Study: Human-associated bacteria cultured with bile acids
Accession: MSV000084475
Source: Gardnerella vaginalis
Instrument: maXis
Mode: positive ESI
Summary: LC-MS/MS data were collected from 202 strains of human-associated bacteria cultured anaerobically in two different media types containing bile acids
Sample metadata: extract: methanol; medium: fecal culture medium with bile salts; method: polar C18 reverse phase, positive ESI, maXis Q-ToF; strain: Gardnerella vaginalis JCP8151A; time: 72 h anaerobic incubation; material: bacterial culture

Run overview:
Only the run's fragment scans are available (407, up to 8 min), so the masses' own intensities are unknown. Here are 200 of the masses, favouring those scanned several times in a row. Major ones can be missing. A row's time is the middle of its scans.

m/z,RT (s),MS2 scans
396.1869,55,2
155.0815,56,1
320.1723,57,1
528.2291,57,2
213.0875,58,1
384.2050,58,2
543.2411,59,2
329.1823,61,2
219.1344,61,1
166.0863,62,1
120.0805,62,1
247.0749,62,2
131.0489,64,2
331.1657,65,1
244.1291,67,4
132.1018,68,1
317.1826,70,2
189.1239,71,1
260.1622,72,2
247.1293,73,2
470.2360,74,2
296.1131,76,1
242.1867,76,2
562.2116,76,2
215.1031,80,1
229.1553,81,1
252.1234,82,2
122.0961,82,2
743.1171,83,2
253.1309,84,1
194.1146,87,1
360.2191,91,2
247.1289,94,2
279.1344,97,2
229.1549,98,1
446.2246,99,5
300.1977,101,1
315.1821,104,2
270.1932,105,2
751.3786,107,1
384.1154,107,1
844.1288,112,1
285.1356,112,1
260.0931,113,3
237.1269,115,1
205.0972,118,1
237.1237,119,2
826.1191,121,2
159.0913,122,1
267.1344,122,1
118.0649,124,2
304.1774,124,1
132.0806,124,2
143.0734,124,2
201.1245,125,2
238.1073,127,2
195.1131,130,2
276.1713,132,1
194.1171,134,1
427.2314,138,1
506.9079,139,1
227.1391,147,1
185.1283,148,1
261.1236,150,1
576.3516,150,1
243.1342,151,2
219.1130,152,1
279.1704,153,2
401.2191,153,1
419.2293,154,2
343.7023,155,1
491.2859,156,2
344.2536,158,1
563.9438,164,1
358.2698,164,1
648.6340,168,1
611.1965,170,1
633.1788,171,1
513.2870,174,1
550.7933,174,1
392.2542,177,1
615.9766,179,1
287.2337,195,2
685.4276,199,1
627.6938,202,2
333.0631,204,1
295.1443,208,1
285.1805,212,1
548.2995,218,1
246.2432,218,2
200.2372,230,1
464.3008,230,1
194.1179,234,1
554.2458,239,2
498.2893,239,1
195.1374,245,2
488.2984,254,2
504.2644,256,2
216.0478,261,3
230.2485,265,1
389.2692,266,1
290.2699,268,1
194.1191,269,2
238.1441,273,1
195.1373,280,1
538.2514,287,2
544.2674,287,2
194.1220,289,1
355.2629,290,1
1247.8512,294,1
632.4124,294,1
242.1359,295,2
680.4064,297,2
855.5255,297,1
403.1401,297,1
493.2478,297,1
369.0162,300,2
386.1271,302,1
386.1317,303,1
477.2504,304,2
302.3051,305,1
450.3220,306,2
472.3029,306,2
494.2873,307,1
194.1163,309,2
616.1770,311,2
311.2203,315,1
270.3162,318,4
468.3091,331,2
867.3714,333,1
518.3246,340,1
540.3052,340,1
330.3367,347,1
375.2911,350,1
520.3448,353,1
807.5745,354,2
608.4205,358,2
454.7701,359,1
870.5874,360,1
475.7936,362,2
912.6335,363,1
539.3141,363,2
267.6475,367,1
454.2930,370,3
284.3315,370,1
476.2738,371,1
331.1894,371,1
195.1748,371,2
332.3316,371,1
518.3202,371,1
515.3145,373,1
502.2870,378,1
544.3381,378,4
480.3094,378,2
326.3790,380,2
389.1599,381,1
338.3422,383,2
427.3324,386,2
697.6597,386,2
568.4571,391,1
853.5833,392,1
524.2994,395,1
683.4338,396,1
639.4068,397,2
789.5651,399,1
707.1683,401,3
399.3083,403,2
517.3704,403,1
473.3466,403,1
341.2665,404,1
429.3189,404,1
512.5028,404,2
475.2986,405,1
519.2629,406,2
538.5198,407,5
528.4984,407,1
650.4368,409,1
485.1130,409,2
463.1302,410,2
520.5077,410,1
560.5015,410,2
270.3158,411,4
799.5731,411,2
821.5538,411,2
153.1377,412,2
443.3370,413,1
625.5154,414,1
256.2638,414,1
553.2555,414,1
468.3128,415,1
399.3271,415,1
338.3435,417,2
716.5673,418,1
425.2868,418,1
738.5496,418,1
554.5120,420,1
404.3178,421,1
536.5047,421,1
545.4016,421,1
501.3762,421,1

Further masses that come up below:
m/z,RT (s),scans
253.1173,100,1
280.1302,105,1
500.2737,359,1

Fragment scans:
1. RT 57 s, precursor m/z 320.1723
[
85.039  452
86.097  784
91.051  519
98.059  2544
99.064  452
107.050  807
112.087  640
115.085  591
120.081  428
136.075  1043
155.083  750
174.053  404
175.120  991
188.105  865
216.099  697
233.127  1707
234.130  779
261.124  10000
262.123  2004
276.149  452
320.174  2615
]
Tentatively N=C(N)NCCCC1NC(=O)C(Cc2ccc(O)cc2)NC1=O or a related isomer (C15H21N5O3, [M+H]+). (p = 0.66).
Peak assignments: 320.174 precursor; 261.124 C14H17N2O3+ (CH5N3 lost); 233.127 C13H17N2O2+ (C2H5N3O lost); 136.075 C8H10NO+; 120.081 C8H10N+; 112.087 C5H10N3+; 107.050 C7H7O+; 98.059 C5H8NO+; 85.039 C3H5N2O+

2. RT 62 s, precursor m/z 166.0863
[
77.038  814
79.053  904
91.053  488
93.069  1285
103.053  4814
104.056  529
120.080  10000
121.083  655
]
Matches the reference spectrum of Phenylalanine. Formula C9H11NO2, ion [M+H]+, structure NC(Cc1ccccc1)C(=O)O.
Peak assignments: 120.080 C8H10N+ phenylalanine immonium; 103.053 C8H7+ (CH5NO2 lost); 93.069 C7H9+ (C2H3NO2 lost); 91.053 C7H7+ benzyl/tropylium; 79.053 C6H7+ (C3H5NO2 lost); 77.038 C6H5+ phenyl

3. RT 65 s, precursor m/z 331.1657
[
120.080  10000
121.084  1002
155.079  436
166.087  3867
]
Appears at about the same time as scan 2, and together they fit one molecule, C9H11NO2, as [M+H]+ there and [2M+H]+ here. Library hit: Phenylalanine; C9H11NO2; [2M+H]+; NC(Cc1ccccc1)C(=O)O. Belongs to Organic acids and derivatives > Carboxylic acids and derivatives.
Peak assignments: 120.080 C8H10N+ phenylalanine immonium

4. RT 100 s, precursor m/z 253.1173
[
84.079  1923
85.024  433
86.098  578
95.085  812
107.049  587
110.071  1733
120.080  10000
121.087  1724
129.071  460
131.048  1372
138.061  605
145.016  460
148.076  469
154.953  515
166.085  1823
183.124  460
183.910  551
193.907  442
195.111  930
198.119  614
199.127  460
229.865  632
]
Tentatively Ser-phe, NC(CO)C(=O)NC(Cc1ccccc1)C(=O)O or a related isomer (C12H16N2O4, [M+H]+). A better scan would help confirm this. (p = 0.52).
Peak assignments: 195.111 C10H15N2O2+ (C2H2O2 lost); 166.085 C9H12NO2+ (C3H5NO2 lost); 148.076 C9H10NO+; 131.048 C9H7O+; 121.087 C5H13O3+; 120.080 C8H10N+; 107.049 C7H7O+; 95.085 C7H11+
Ranked candidates for C12H16N2O4 [M+H]+: 13% Ser-phe, NC(CO)C(=O)NC(Cc1ccccc1)C(=O)O; 87% not listed

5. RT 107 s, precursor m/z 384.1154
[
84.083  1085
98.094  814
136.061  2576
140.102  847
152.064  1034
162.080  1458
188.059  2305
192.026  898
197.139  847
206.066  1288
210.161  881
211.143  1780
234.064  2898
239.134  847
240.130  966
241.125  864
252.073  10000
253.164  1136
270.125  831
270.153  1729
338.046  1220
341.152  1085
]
Tentatively S-N6-succinyladenosine, O=C(O)CC(Nc1ncnc2c1ncn2C1OC(CO)C(O)C1O)C(=O)O (C14H17N5O8, [M+H]+). (p = 0.53).
Peak assignments: 252.073 C9H10N5O4+; 234.064 C11H10N2O4+•
Ranked candidates for C14H17N5O8 [M+H]+: 53% S-N6-succinyladenosine, O=C(O)CC(Nc1ncnc2c1ncn2C1OC(CO)C(O)C1O)C(=O)O; 47% not listed

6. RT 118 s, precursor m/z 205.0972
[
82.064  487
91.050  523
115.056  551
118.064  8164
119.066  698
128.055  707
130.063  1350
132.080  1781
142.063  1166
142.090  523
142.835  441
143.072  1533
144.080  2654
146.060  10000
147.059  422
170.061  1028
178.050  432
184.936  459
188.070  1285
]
[M+H]+ of C11H12N2O2. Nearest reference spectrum Tryptophan, c1ccc2c(CC(N)C(=O)O)c[nH]c2c1; the fit is partial, so an isomer is as likely. Class: Organoheterocyclic compounds / Indoles and derivatives.
Peak assignments: 188.070 C11H10NO2+ (NH3 lost); 146.060 C9H8NO+ (C2H5NO lost); 144.080 C10H10N+ (CH3NO2 lost); 143.072 C10H9N+•; 132.080 C9H10N+ (C2H3NO2 lost); 118.064 C8H8N+ (C3H5NO2 lost); 91.050 C2H7N2O2+

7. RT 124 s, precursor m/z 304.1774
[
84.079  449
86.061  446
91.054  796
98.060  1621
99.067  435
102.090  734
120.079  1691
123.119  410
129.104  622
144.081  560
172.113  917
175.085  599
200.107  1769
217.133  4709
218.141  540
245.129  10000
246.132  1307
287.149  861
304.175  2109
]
Likely N=C(N)NCCCC1NC(=O)C(Cc2ccccc2)NC1=O or a close isomer (C15H21N5O2, [M+H]+). (p = 0.73). Likely class: Carboxylic acids and derivatives.
Peak assignments: 304.175 precursor; 287.149 C15H19N4O2+ (NH3 lost); 245.129 C14H17N2O2+ (CH5N3 lost); 217.133 C13H17N2O+ (C2H5N3O lost); 200.107 C13H14NO+; 175.085 C10H11N2O+; 144.081 C10H10N+; 120.079 C8H10N+; 102.090 C5H12NO+; 98.060 C5H8NO+; 91.054 C7H7+; 86.061 C4H8NO+

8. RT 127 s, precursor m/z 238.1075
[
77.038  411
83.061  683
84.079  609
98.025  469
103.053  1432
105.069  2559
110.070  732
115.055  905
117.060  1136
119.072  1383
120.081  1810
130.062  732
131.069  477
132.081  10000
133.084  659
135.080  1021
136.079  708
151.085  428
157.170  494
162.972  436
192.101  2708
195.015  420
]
Tentatively 2-[(2-methoxyacetyl)amino]-3-phenylpropanoic acid, COCC(=O)NC(Cc1ccccc1)C(=O)O or a related isomer (C12H15NO4, [M+H]+). (p = 0.51). Likely class: Carboxylic acids and derivatives.
Peak assignments: 192.101 C11H14NO2+ (CH2O2 lost); 135.080 C9H11O+; 132.081 C9H10N+; 131.069 C6H11O3+; 120.081 C8H10N+; 119.072 C8H9N+•; 105.069 C8H9+; 103.053 C8H7+; 77.038 C6H5+
Ranked candidates for C12H15NO4 [M+H]+: 34% 2-[(2-methoxyacetyl)amino]-3-phenylpropanoic acid, COCC(=O)NC(Cc1ccccc1)C(=O)O; 5% N-lactoyl-phenylalanine, CC(O)C(=O)NC(Cc1ccccc1)C(=O)O; 61% not listed

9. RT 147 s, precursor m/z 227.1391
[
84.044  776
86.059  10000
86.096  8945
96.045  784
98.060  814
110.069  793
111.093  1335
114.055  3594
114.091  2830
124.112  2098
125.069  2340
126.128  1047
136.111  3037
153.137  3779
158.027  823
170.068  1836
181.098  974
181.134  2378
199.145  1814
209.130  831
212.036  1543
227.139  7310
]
Likely cyclo(L-Leu-L-4-Hyp), CC(C)CC1NC(=O)C2CC(O)CN2C1=O or a close isomer (C11H18N2O3, [M+H]+). (p = 0.83). Likely class: Carboxylic acids and derivatives.
Peak assignments: 227.139 precursor; 199.145 C10H19N2O2+ (CO lost); 181.134 C10H17N2O+ (CH2O2 lost); 170.068 C7H10N2O3+•; 124.112 C8H14N+; 114.091 C6H12NO+; 114.055 C5H8NO2+; 98.060 C5H8NO+; 96.045 C5H6NO+; 86.096 C5H12N+; 86.059 C4H8NO+; 84.044 C4H6NO+
Ranked candidates for C11H18N2O3 [M+H]+: 26% cyclo(L-Leu-L-4-Hyp), CC(C)CC1NC(=O)C2CC(O)CN2C1=O; 13% CC(C)CC1NC(=O)C2C(O)CCN2C1=O; 5% CCC(C)C1NC(=O)C2CC(O)CN2C1=O; 56% not listed

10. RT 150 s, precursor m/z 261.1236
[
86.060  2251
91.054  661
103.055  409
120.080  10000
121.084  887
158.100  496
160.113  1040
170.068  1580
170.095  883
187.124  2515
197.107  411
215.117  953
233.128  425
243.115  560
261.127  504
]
Tentatively cyclo(Phe-4-Hyp), O=C1C(Cc2ccccc2)N=C(O)C2CC(O)CN12 (C14H16N2O3, [M+H]+). (p = 0.54). Likely class: Carboxylic acids and derivatives.
Peak assignments: 233.128 C13H17N2O2+ (CO lost); 215.117 C13H15N2O+ (CH2O2 lost); 197.107 C13H13N2+ (CH2O2 + H2O lost); 170.095 C12H12N+ (C2H5NO3 lost); 170.068 C7H10N2O3+•; 120.080 C8H10N+; 91.054 C7H7+; 86.060 C4H8NO+
Ranked candidates for C14H16N2O3 [M+H]+: 54% cyclo(Phe-4-Hyp), O=C1C(Cc2ccccc2)N=C(O)C2CC(O)CN12; 12% cyclo(-L-Phe-D-6-Hyp), O=C1C(Cc2ccccc2)N=C(O)C2(O)CCCN12; 7% 3S-hydroxylcyclo(S-Pro-S-Phe), O=C1NC(Cc2ccccc2)C(=O)N2C(O)CCC12; 4% O=C1NC(Cc2ccccc2)C(=O)N2CCC(O)C12; 23% not listed

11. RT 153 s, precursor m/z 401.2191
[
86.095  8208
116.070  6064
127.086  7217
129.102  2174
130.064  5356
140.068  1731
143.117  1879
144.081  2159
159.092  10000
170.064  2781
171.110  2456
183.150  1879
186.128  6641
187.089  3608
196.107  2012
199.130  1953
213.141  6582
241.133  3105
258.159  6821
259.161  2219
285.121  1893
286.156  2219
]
Tentatively CC(C)C(NC(=O)C(N)Cc1c[nH]c2ccccc12)C(=O)N1CCCC1C(=O)O or a related isomer (C21H28N4O4, [M+H]+). (p = 0.52). Likely class: Carboxylic acids and derivatives.
Peak assignments: 285.121 C16H17N2O3+; 258.159 C15H20N3O+; 241.133 C15H17N2O+; 196.107 C9H14N3O2+; 159.092 C10H11N2+; 144.081 C10H10N+; 143.117 C7H15N2O+; 129.102 C6H13N2O+; 127.086 C6H11N2O+; 116.070 C5H10NO2+; 86.095 C5H12N+
Ranked candidates for C21H28N4O4 [M+H]+: 39% CC(C)C(NC(=O)C(N)Cc1c[nH]c2ccccc12)C(=O)N1CCCC1C(=O)O; 61% not listed

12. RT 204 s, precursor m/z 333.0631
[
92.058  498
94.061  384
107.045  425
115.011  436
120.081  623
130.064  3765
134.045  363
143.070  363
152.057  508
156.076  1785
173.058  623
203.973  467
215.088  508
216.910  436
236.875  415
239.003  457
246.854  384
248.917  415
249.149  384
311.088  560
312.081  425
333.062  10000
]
Tentatively Sulfadimethoxine, COc1cc(NS(=O)(=O)c2ccc(N)cc2)nc(OC)n1 (C12H14N4O4S, [M+Na]+). (p = 0.51). Likely class: Benzene and substituted derivatives. This ion alone may not settle the call.
Peak assignments: 333.062 precursor; 156.076 C6H10N3O2+; 152.057 C7H8N2O2+•; 143.070 C7H11O3+; 134.045 C4H8NO4+; 130.064 C9H8N+; 120.081 C8H10N+; 107.045 C2H7N2O3+

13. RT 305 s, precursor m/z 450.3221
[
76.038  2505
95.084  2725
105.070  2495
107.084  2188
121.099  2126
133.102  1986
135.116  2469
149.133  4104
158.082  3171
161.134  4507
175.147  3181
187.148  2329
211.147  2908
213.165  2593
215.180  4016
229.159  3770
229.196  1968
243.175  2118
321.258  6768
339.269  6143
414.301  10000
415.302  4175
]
[M+H]+ of C26H43NO5, probably Glycoursodeoxycholic acid, CC(CCC(=O)NCC(=O)O)C1CCC2C3C(O)CC4CC(O)CCC4(C)C3CCC12C. (p = 0.80). Likely class: Steroids and steroid derivatives.
Peak assignments: 414.301 C26H40NO3+ (2 H2O lost); 339.269 C24H35O+; 321.258 C24H33+; 243.175 C17H23O+; 229.196 C17H25+; 229.159 C16H21O+; 215.180 C16H23+; 211.147 C16H19+; 187.148 C14H19+; 175.147 C13H19+; 135.116 C10H15+; 105.070 C8H9+; 76.038 C2H6NO2+
Ranked candidates for C26H43NO5 [M+H]+: 80% Glycoursodeoxycholic acid, CC(CCC(=O)NCC(=O)O)C1CCC2C3C(O)CC4CC(O)CCC4(C)C3CCC12C; 3% glycodeoxycholic acid, CC(CCC(=O)NCC(=O)O)C1CCC2C3CCC4CC(O)CCC4(C)C3CC(O)C12C; 17% not listed

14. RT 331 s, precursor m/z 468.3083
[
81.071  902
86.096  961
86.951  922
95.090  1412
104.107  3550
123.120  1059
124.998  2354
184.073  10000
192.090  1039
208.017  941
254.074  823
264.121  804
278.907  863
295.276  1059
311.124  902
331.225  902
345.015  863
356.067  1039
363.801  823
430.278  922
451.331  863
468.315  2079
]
[M+H]+ of LPC 14:0, C22H46NO7P (rule-based lipid annotation). Branching and the place of the chain on the backbone are not determined.
Peak assignments: 331.225 C21H31O3+; 311.124 C12H24O7P+; 184.073 C5H15NO4P+; 104.107 C5H14NO+; 86.096 C5H12N+

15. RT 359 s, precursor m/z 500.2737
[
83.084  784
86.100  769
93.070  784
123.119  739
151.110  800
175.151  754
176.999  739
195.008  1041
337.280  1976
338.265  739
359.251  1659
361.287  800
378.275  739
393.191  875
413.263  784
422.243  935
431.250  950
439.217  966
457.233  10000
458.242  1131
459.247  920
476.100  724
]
A weak lead: LPE 18:2, C23H44NO7P, [M+Na]+. (p = 0.64).
Peak assignments: 457.233 C21H39NaO7P+ (C2H5N lost); 431.250 C20H41NaO6P+ (C3H3NO lost); 378.275 C19H41NO4P+; 361.287 C20H42O3P+; 338.265 C18H37NNaO3+; 93.070 C7H9+

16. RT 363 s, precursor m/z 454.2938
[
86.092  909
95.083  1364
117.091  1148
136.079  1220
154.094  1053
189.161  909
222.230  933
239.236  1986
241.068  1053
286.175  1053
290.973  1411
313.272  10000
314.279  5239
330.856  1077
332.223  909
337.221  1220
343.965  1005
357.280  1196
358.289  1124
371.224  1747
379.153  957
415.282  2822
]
Fragments are those of a lysophosphatidylethanolamine. Mass fits LPE 16:0, C21H44NO7P, as [M+H]+.
Peak assignments: 415.282 C19H44O7P+ (C2HN lost); 313.272 C19H37O3+; 286.175 C11H29NO5P+; 239.236 C16H31O+; 117.091 C6H13O2+

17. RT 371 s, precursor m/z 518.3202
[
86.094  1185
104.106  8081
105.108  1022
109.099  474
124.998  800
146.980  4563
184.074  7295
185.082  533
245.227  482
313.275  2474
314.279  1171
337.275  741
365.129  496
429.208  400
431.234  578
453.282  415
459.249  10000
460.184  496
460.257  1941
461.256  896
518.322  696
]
C24H50NO7P, [M+Na]+: LPC 16:0 or an isomer (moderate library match). Branching and the place of the chain on the backbone are not determined. Compound class: lysophosphatidylcholine.
Peak assignments: 518.322 precursor; 459.249 C21H41NaO7P+ (C3H9N lost); 313.275 C22H35N+•; 104.106 C5H14NO+

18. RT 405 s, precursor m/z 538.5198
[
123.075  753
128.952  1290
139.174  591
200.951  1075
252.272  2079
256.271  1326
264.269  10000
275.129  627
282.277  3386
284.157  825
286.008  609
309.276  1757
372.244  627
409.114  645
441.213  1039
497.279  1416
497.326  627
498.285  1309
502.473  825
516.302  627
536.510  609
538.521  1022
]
ceramide; Cer 18:1;O2/16:0; C34H67NO3; [M+H]+.
Peak assignments: 538.521 precursor; 309.276 C20H37O2+; 282.277 C18H36NO+; 264.269 C18H34N+

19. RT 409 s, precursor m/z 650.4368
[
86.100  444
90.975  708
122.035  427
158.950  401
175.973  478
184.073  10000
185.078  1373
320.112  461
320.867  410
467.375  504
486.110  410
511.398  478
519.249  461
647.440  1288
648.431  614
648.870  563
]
Probably PC 25:1;O, C33H64NO9P, as [M+H]+. (p = 0.75).
Peak assignments: 511.398 C30H55O6+; 184.073 C5H15NO4P+

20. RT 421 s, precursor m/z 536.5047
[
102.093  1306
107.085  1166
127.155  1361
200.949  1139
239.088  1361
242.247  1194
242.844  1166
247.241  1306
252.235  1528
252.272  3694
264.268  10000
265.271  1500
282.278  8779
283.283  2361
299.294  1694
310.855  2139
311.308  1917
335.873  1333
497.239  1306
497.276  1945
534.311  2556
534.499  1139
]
Level 3: Cer 18:1;O2/16:1 | C34H65NO3 | [M+H]+. Double-bond positions are not determined.
Peak assignments: 299.294 C19H39O2+; 282.278 C18H36NO+; 264.268 C18H34N+; 247.241 C18H31+; 242.247 C15H32NO+; 107.085 C8H11+

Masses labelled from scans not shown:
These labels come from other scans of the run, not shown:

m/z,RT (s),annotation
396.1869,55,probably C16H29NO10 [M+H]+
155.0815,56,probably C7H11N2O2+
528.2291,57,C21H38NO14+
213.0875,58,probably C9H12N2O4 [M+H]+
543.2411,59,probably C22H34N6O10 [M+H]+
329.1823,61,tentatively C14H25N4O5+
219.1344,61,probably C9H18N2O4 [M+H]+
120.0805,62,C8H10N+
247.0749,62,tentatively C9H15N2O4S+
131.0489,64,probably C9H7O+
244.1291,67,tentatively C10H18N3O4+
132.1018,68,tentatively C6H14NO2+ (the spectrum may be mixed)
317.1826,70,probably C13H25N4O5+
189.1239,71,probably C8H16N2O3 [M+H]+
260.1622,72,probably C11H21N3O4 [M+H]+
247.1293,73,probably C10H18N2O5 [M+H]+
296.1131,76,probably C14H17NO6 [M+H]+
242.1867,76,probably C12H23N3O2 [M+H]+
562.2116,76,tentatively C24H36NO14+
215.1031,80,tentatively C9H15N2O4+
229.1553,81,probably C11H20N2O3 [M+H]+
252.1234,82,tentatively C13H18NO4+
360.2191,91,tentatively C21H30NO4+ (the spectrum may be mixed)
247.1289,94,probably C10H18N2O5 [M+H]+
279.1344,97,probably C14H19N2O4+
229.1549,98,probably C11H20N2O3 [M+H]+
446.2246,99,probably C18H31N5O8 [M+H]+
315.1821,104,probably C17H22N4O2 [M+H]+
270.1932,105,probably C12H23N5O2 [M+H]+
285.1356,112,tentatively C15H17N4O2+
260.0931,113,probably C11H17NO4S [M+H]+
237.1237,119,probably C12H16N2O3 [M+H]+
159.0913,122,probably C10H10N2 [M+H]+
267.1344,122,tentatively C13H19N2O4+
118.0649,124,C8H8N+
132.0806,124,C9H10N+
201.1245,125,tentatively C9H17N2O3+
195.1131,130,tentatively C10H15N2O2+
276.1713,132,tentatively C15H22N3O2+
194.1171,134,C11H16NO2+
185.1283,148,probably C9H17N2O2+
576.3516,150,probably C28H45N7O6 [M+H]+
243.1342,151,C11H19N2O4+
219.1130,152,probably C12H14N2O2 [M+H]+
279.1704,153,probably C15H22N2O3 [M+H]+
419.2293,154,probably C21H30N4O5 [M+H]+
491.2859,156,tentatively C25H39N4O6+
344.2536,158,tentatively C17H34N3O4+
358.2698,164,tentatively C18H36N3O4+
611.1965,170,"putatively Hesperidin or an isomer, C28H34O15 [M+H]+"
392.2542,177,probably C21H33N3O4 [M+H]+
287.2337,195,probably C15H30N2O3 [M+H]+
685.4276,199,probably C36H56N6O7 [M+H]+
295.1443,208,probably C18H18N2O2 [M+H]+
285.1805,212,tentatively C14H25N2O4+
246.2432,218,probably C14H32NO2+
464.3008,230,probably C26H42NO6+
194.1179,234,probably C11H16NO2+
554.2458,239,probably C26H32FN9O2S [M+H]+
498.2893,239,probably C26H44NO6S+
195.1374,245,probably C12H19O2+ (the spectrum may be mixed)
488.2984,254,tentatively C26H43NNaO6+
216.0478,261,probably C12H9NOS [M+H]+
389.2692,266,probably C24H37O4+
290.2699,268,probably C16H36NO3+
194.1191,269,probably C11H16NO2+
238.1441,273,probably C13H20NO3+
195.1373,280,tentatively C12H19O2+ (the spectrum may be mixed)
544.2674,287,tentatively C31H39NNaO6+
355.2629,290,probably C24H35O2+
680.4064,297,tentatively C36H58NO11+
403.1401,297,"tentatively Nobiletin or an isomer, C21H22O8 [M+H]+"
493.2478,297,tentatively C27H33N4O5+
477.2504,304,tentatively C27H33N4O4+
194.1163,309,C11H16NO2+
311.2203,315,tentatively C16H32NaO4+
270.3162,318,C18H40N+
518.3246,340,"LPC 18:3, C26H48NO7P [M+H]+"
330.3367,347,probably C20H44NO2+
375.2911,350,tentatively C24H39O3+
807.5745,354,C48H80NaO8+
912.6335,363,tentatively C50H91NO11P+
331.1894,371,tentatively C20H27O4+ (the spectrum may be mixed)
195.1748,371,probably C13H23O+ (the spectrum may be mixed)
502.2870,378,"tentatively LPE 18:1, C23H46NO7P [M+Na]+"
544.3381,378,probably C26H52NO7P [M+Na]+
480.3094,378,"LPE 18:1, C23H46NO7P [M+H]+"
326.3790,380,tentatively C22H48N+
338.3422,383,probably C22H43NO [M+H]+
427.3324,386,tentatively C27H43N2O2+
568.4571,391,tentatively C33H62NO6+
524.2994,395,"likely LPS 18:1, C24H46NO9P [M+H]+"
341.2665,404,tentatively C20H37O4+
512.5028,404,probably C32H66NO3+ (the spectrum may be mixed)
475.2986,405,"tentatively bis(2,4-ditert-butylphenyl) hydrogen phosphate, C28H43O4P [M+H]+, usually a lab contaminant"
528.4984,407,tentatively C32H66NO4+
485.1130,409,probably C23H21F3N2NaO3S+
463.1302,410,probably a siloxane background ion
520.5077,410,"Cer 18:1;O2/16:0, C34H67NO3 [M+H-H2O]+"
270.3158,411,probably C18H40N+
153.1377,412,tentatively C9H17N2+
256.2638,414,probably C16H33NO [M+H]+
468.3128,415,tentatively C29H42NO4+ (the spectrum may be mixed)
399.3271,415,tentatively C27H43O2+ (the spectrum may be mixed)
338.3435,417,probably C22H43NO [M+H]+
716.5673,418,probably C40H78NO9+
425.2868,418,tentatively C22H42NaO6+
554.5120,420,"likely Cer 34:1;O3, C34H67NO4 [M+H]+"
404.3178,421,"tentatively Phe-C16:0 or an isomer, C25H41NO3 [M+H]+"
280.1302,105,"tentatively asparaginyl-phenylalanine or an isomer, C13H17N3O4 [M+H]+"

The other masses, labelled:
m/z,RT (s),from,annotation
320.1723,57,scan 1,"tentatively N=C(N)NCCCC1NC(=O)C(Cc2ccc(O)cc2)NC1=O or an isomer, C15H21N5O3 [M+H]+"
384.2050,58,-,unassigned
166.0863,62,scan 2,"putatively Phenylalanine, C9H11NO2 [M+H]+"
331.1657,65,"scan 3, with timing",probably [2M+H]+ of the molecule that gives 166.0863 (putatively Phenylalanine)
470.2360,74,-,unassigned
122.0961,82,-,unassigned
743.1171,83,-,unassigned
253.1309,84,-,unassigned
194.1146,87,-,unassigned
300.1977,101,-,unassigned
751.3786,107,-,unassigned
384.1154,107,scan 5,"tentatively S-N6-succinyladenosine, C14H17N5O8 [M+H]+"
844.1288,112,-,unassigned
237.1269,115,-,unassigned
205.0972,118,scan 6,"tentatively Tryptophan or an isomer, C11H12N2O2 [M+H]+"
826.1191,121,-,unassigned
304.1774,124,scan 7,"likely N=C(N)NCCCC1NC(=O)C(Cc2ccccc2)NC1=O or an isomer, C15H21N5O2 [M+H]+"
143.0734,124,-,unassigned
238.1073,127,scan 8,"tentatively 2-[(2-methoxyacetyl)amino]-3-phenylpropanoic acid or an isomer, C12H15NO4 [M+H]+"
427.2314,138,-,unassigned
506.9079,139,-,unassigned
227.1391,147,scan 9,"likely cyclo(L-Leu-L-4-Hyp) or an isomer, C11H18N2O3 [M+H]+"
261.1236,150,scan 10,"tentatively cyclo(Phe-4-Hyp), C14H16N2O3 [M+H]+"
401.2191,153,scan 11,"tentatively CC(C)C(NC(=O)C(N)Cc1c[nH]c2ccccc12)C(=O)N1CCCC1C(=O)O or an isomer, C21H28N4O4 [M+H]+"
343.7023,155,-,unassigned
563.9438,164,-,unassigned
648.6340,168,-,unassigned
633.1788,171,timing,probably [M+Na]+ of the molecule that gives 611.1965 (putatively Hesperidin or an isomer)
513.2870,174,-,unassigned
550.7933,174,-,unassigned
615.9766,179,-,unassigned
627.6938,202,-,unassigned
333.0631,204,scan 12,"tentatively Sulfadimethoxine, C12H14N4O4S [M+Na]+, often an added standard"
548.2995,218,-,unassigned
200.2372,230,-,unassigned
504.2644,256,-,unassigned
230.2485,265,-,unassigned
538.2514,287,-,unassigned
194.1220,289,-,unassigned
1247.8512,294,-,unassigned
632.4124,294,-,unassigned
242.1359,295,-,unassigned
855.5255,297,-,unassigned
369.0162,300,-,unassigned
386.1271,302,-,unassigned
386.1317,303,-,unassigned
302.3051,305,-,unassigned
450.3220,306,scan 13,"likely Glycoursodeoxycholic acid, C26H43NO5 [M+H]+"
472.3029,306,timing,probably [M+Na]+ of the molecule that gives 450.3220 (likely Glycoursodeoxycholic acid)
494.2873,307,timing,probably [M+2Na-H]+ of the molecule that gives 450.3220 (likely Glycoursodeoxycholic acid)
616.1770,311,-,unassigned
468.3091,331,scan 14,"LPC 14:0, C22H46NO7P [M+H]+"
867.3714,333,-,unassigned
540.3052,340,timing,probably [M+Na]+ of the molecule that gives 518.3246 (LPC 18:3)
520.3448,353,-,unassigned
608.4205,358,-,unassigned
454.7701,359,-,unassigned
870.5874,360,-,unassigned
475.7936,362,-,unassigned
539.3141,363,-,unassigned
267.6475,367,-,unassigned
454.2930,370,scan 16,"LPE 16:0, C21H44NO7P [M+H]+"
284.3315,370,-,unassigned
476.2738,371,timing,probably [M+Na]+ of the molecule that gives 454.2930 (LPE 16:0)
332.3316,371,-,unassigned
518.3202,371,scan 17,"tentatively LPC 16:0 or an isomer, C24H50NO7P [M+Na]+"
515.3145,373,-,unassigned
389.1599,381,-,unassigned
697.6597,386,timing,probably [2M+Na]+ of the molecule that gives 338.3422 (C22H43NO)
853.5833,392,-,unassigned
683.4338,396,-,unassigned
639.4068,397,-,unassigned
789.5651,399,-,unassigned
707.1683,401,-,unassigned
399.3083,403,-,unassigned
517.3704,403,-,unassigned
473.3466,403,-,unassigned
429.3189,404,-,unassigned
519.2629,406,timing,"probably [M+2Na-H]+ of the molecule that gives 475.2986 (C28H43O4P), usually a lab contaminant"
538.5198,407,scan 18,"Cer 18:1;O2/16:0, C34H67NO3 [M+H]+"
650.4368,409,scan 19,"likely PC 25:1;O, C33H64NO9P [M+H]+"
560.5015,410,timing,probably [M+Na]+ of the molecule that gives 538.5198 (Cer 18:1;O2/16:0)
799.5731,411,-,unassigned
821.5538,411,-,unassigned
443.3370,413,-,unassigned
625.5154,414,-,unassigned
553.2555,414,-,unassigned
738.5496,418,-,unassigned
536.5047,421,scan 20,"Cer 18:1;O2/16:1, C34H65NO3 [M+H]+"
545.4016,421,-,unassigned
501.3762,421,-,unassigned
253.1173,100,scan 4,"tentatively Ser-phe or an isomer, C12H16N2O4 [M+H]+"
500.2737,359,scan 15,"tentatively LPE 18:2, C23H44NO7P [M+Na]+"

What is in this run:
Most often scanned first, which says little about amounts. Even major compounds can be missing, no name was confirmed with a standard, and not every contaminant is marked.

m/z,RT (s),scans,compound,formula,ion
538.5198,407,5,Cer 18:1;O2/16:0,C34H67NO3,[M+H]+
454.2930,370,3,LPE 16:0,C21H44NO7P,[M+H]+
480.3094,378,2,LPE 18:1,C23H46NO7P,[M+H]+
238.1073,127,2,tentatively 2-[(2-methoxyacetyl)amino]-3-phenylpropanoic acid or an isomer,C12H15NO4,[M+H]+
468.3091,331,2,LPC 14:0,C22H46NO7P,[M+H]+
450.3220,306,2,likely Glycoursodeoxycholic acid,C26H43NO5,[M+H]+
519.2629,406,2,"tentatively bis(2,4-ditert-butylphenyl) hydrogen phosphate, usually a lab contaminant",C28H43O4P,probably [M+2Na-H]+
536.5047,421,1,Cer 18:1;O2/16:1,C34H65NO3,[M+H]+
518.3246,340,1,LPC 18:3,C26H48NO7P,[M+H]+
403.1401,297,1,tentatively Nobiletin or an isomer,C21H22O8,[M+H]+
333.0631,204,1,"tentatively Sulfadimethoxine, often an added standard",C12H14N4O4S,[M+Na]+
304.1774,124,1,likely N=C(N)NCCCC1NC(=O)C(Cc2ccccc2)NC1=O or an isomer,C15H21N5O2,[M+H]+
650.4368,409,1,likely PC 25:1;O,C33H64NO9P,[M+H]+
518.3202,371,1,tentatively LPC 16:0 or an isomer,C24H50NO7P,[M+Na]+
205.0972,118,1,tentatively Tryptophan or an isomer,C11H12N2O2,[M+H]+
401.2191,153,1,tentatively CC(C)C(NC(=O)C(N)Cc1c[nH]c2ccccc12)C(=O)N1CCCC1C(=O)O or an isomer,C21H28N4O4,[M+H]+
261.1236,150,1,tentatively cyclo(Phe-4-Hyp),C14H16N2O3,[M+H]+
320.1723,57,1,tentatively N=C(N)NCCCC1NC(=O)C(Cc2ccc(O)cc2)NC1=O or an isomer,C15H21N5O3,[M+H]+
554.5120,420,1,likely Cer 34:1;O3,C34H67NO4,[M+H]+
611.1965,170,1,putatively Hesperidin or an isomer,C28H34O15,[M+H]+
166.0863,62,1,putatively Phenylalanine,C9H11NO2,[M+H]+
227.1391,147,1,likely cyclo(L-Leu-L-4-Hyp) or an isomer,C11H18N2O3,[M+H]+
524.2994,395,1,likely LPS 18:1,C24H46NO9P,[M+H]+
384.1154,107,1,tentatively S-N6-succinyladenosine,C14H17N5O8,[M+H]+
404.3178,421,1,tentatively Phe-C16:0 or an isomer,C25H41NO3,[M+H]+
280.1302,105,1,tentatively asparaginyl-phenylalanine or an isomer,C13H17N3O4,[M+H]+
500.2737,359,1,tentatively LPE 18:2,C23H44NO7P,[M+Na]+
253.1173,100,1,tentatively Ser-phe or an isomer,C12H16N2O4,[M+H]+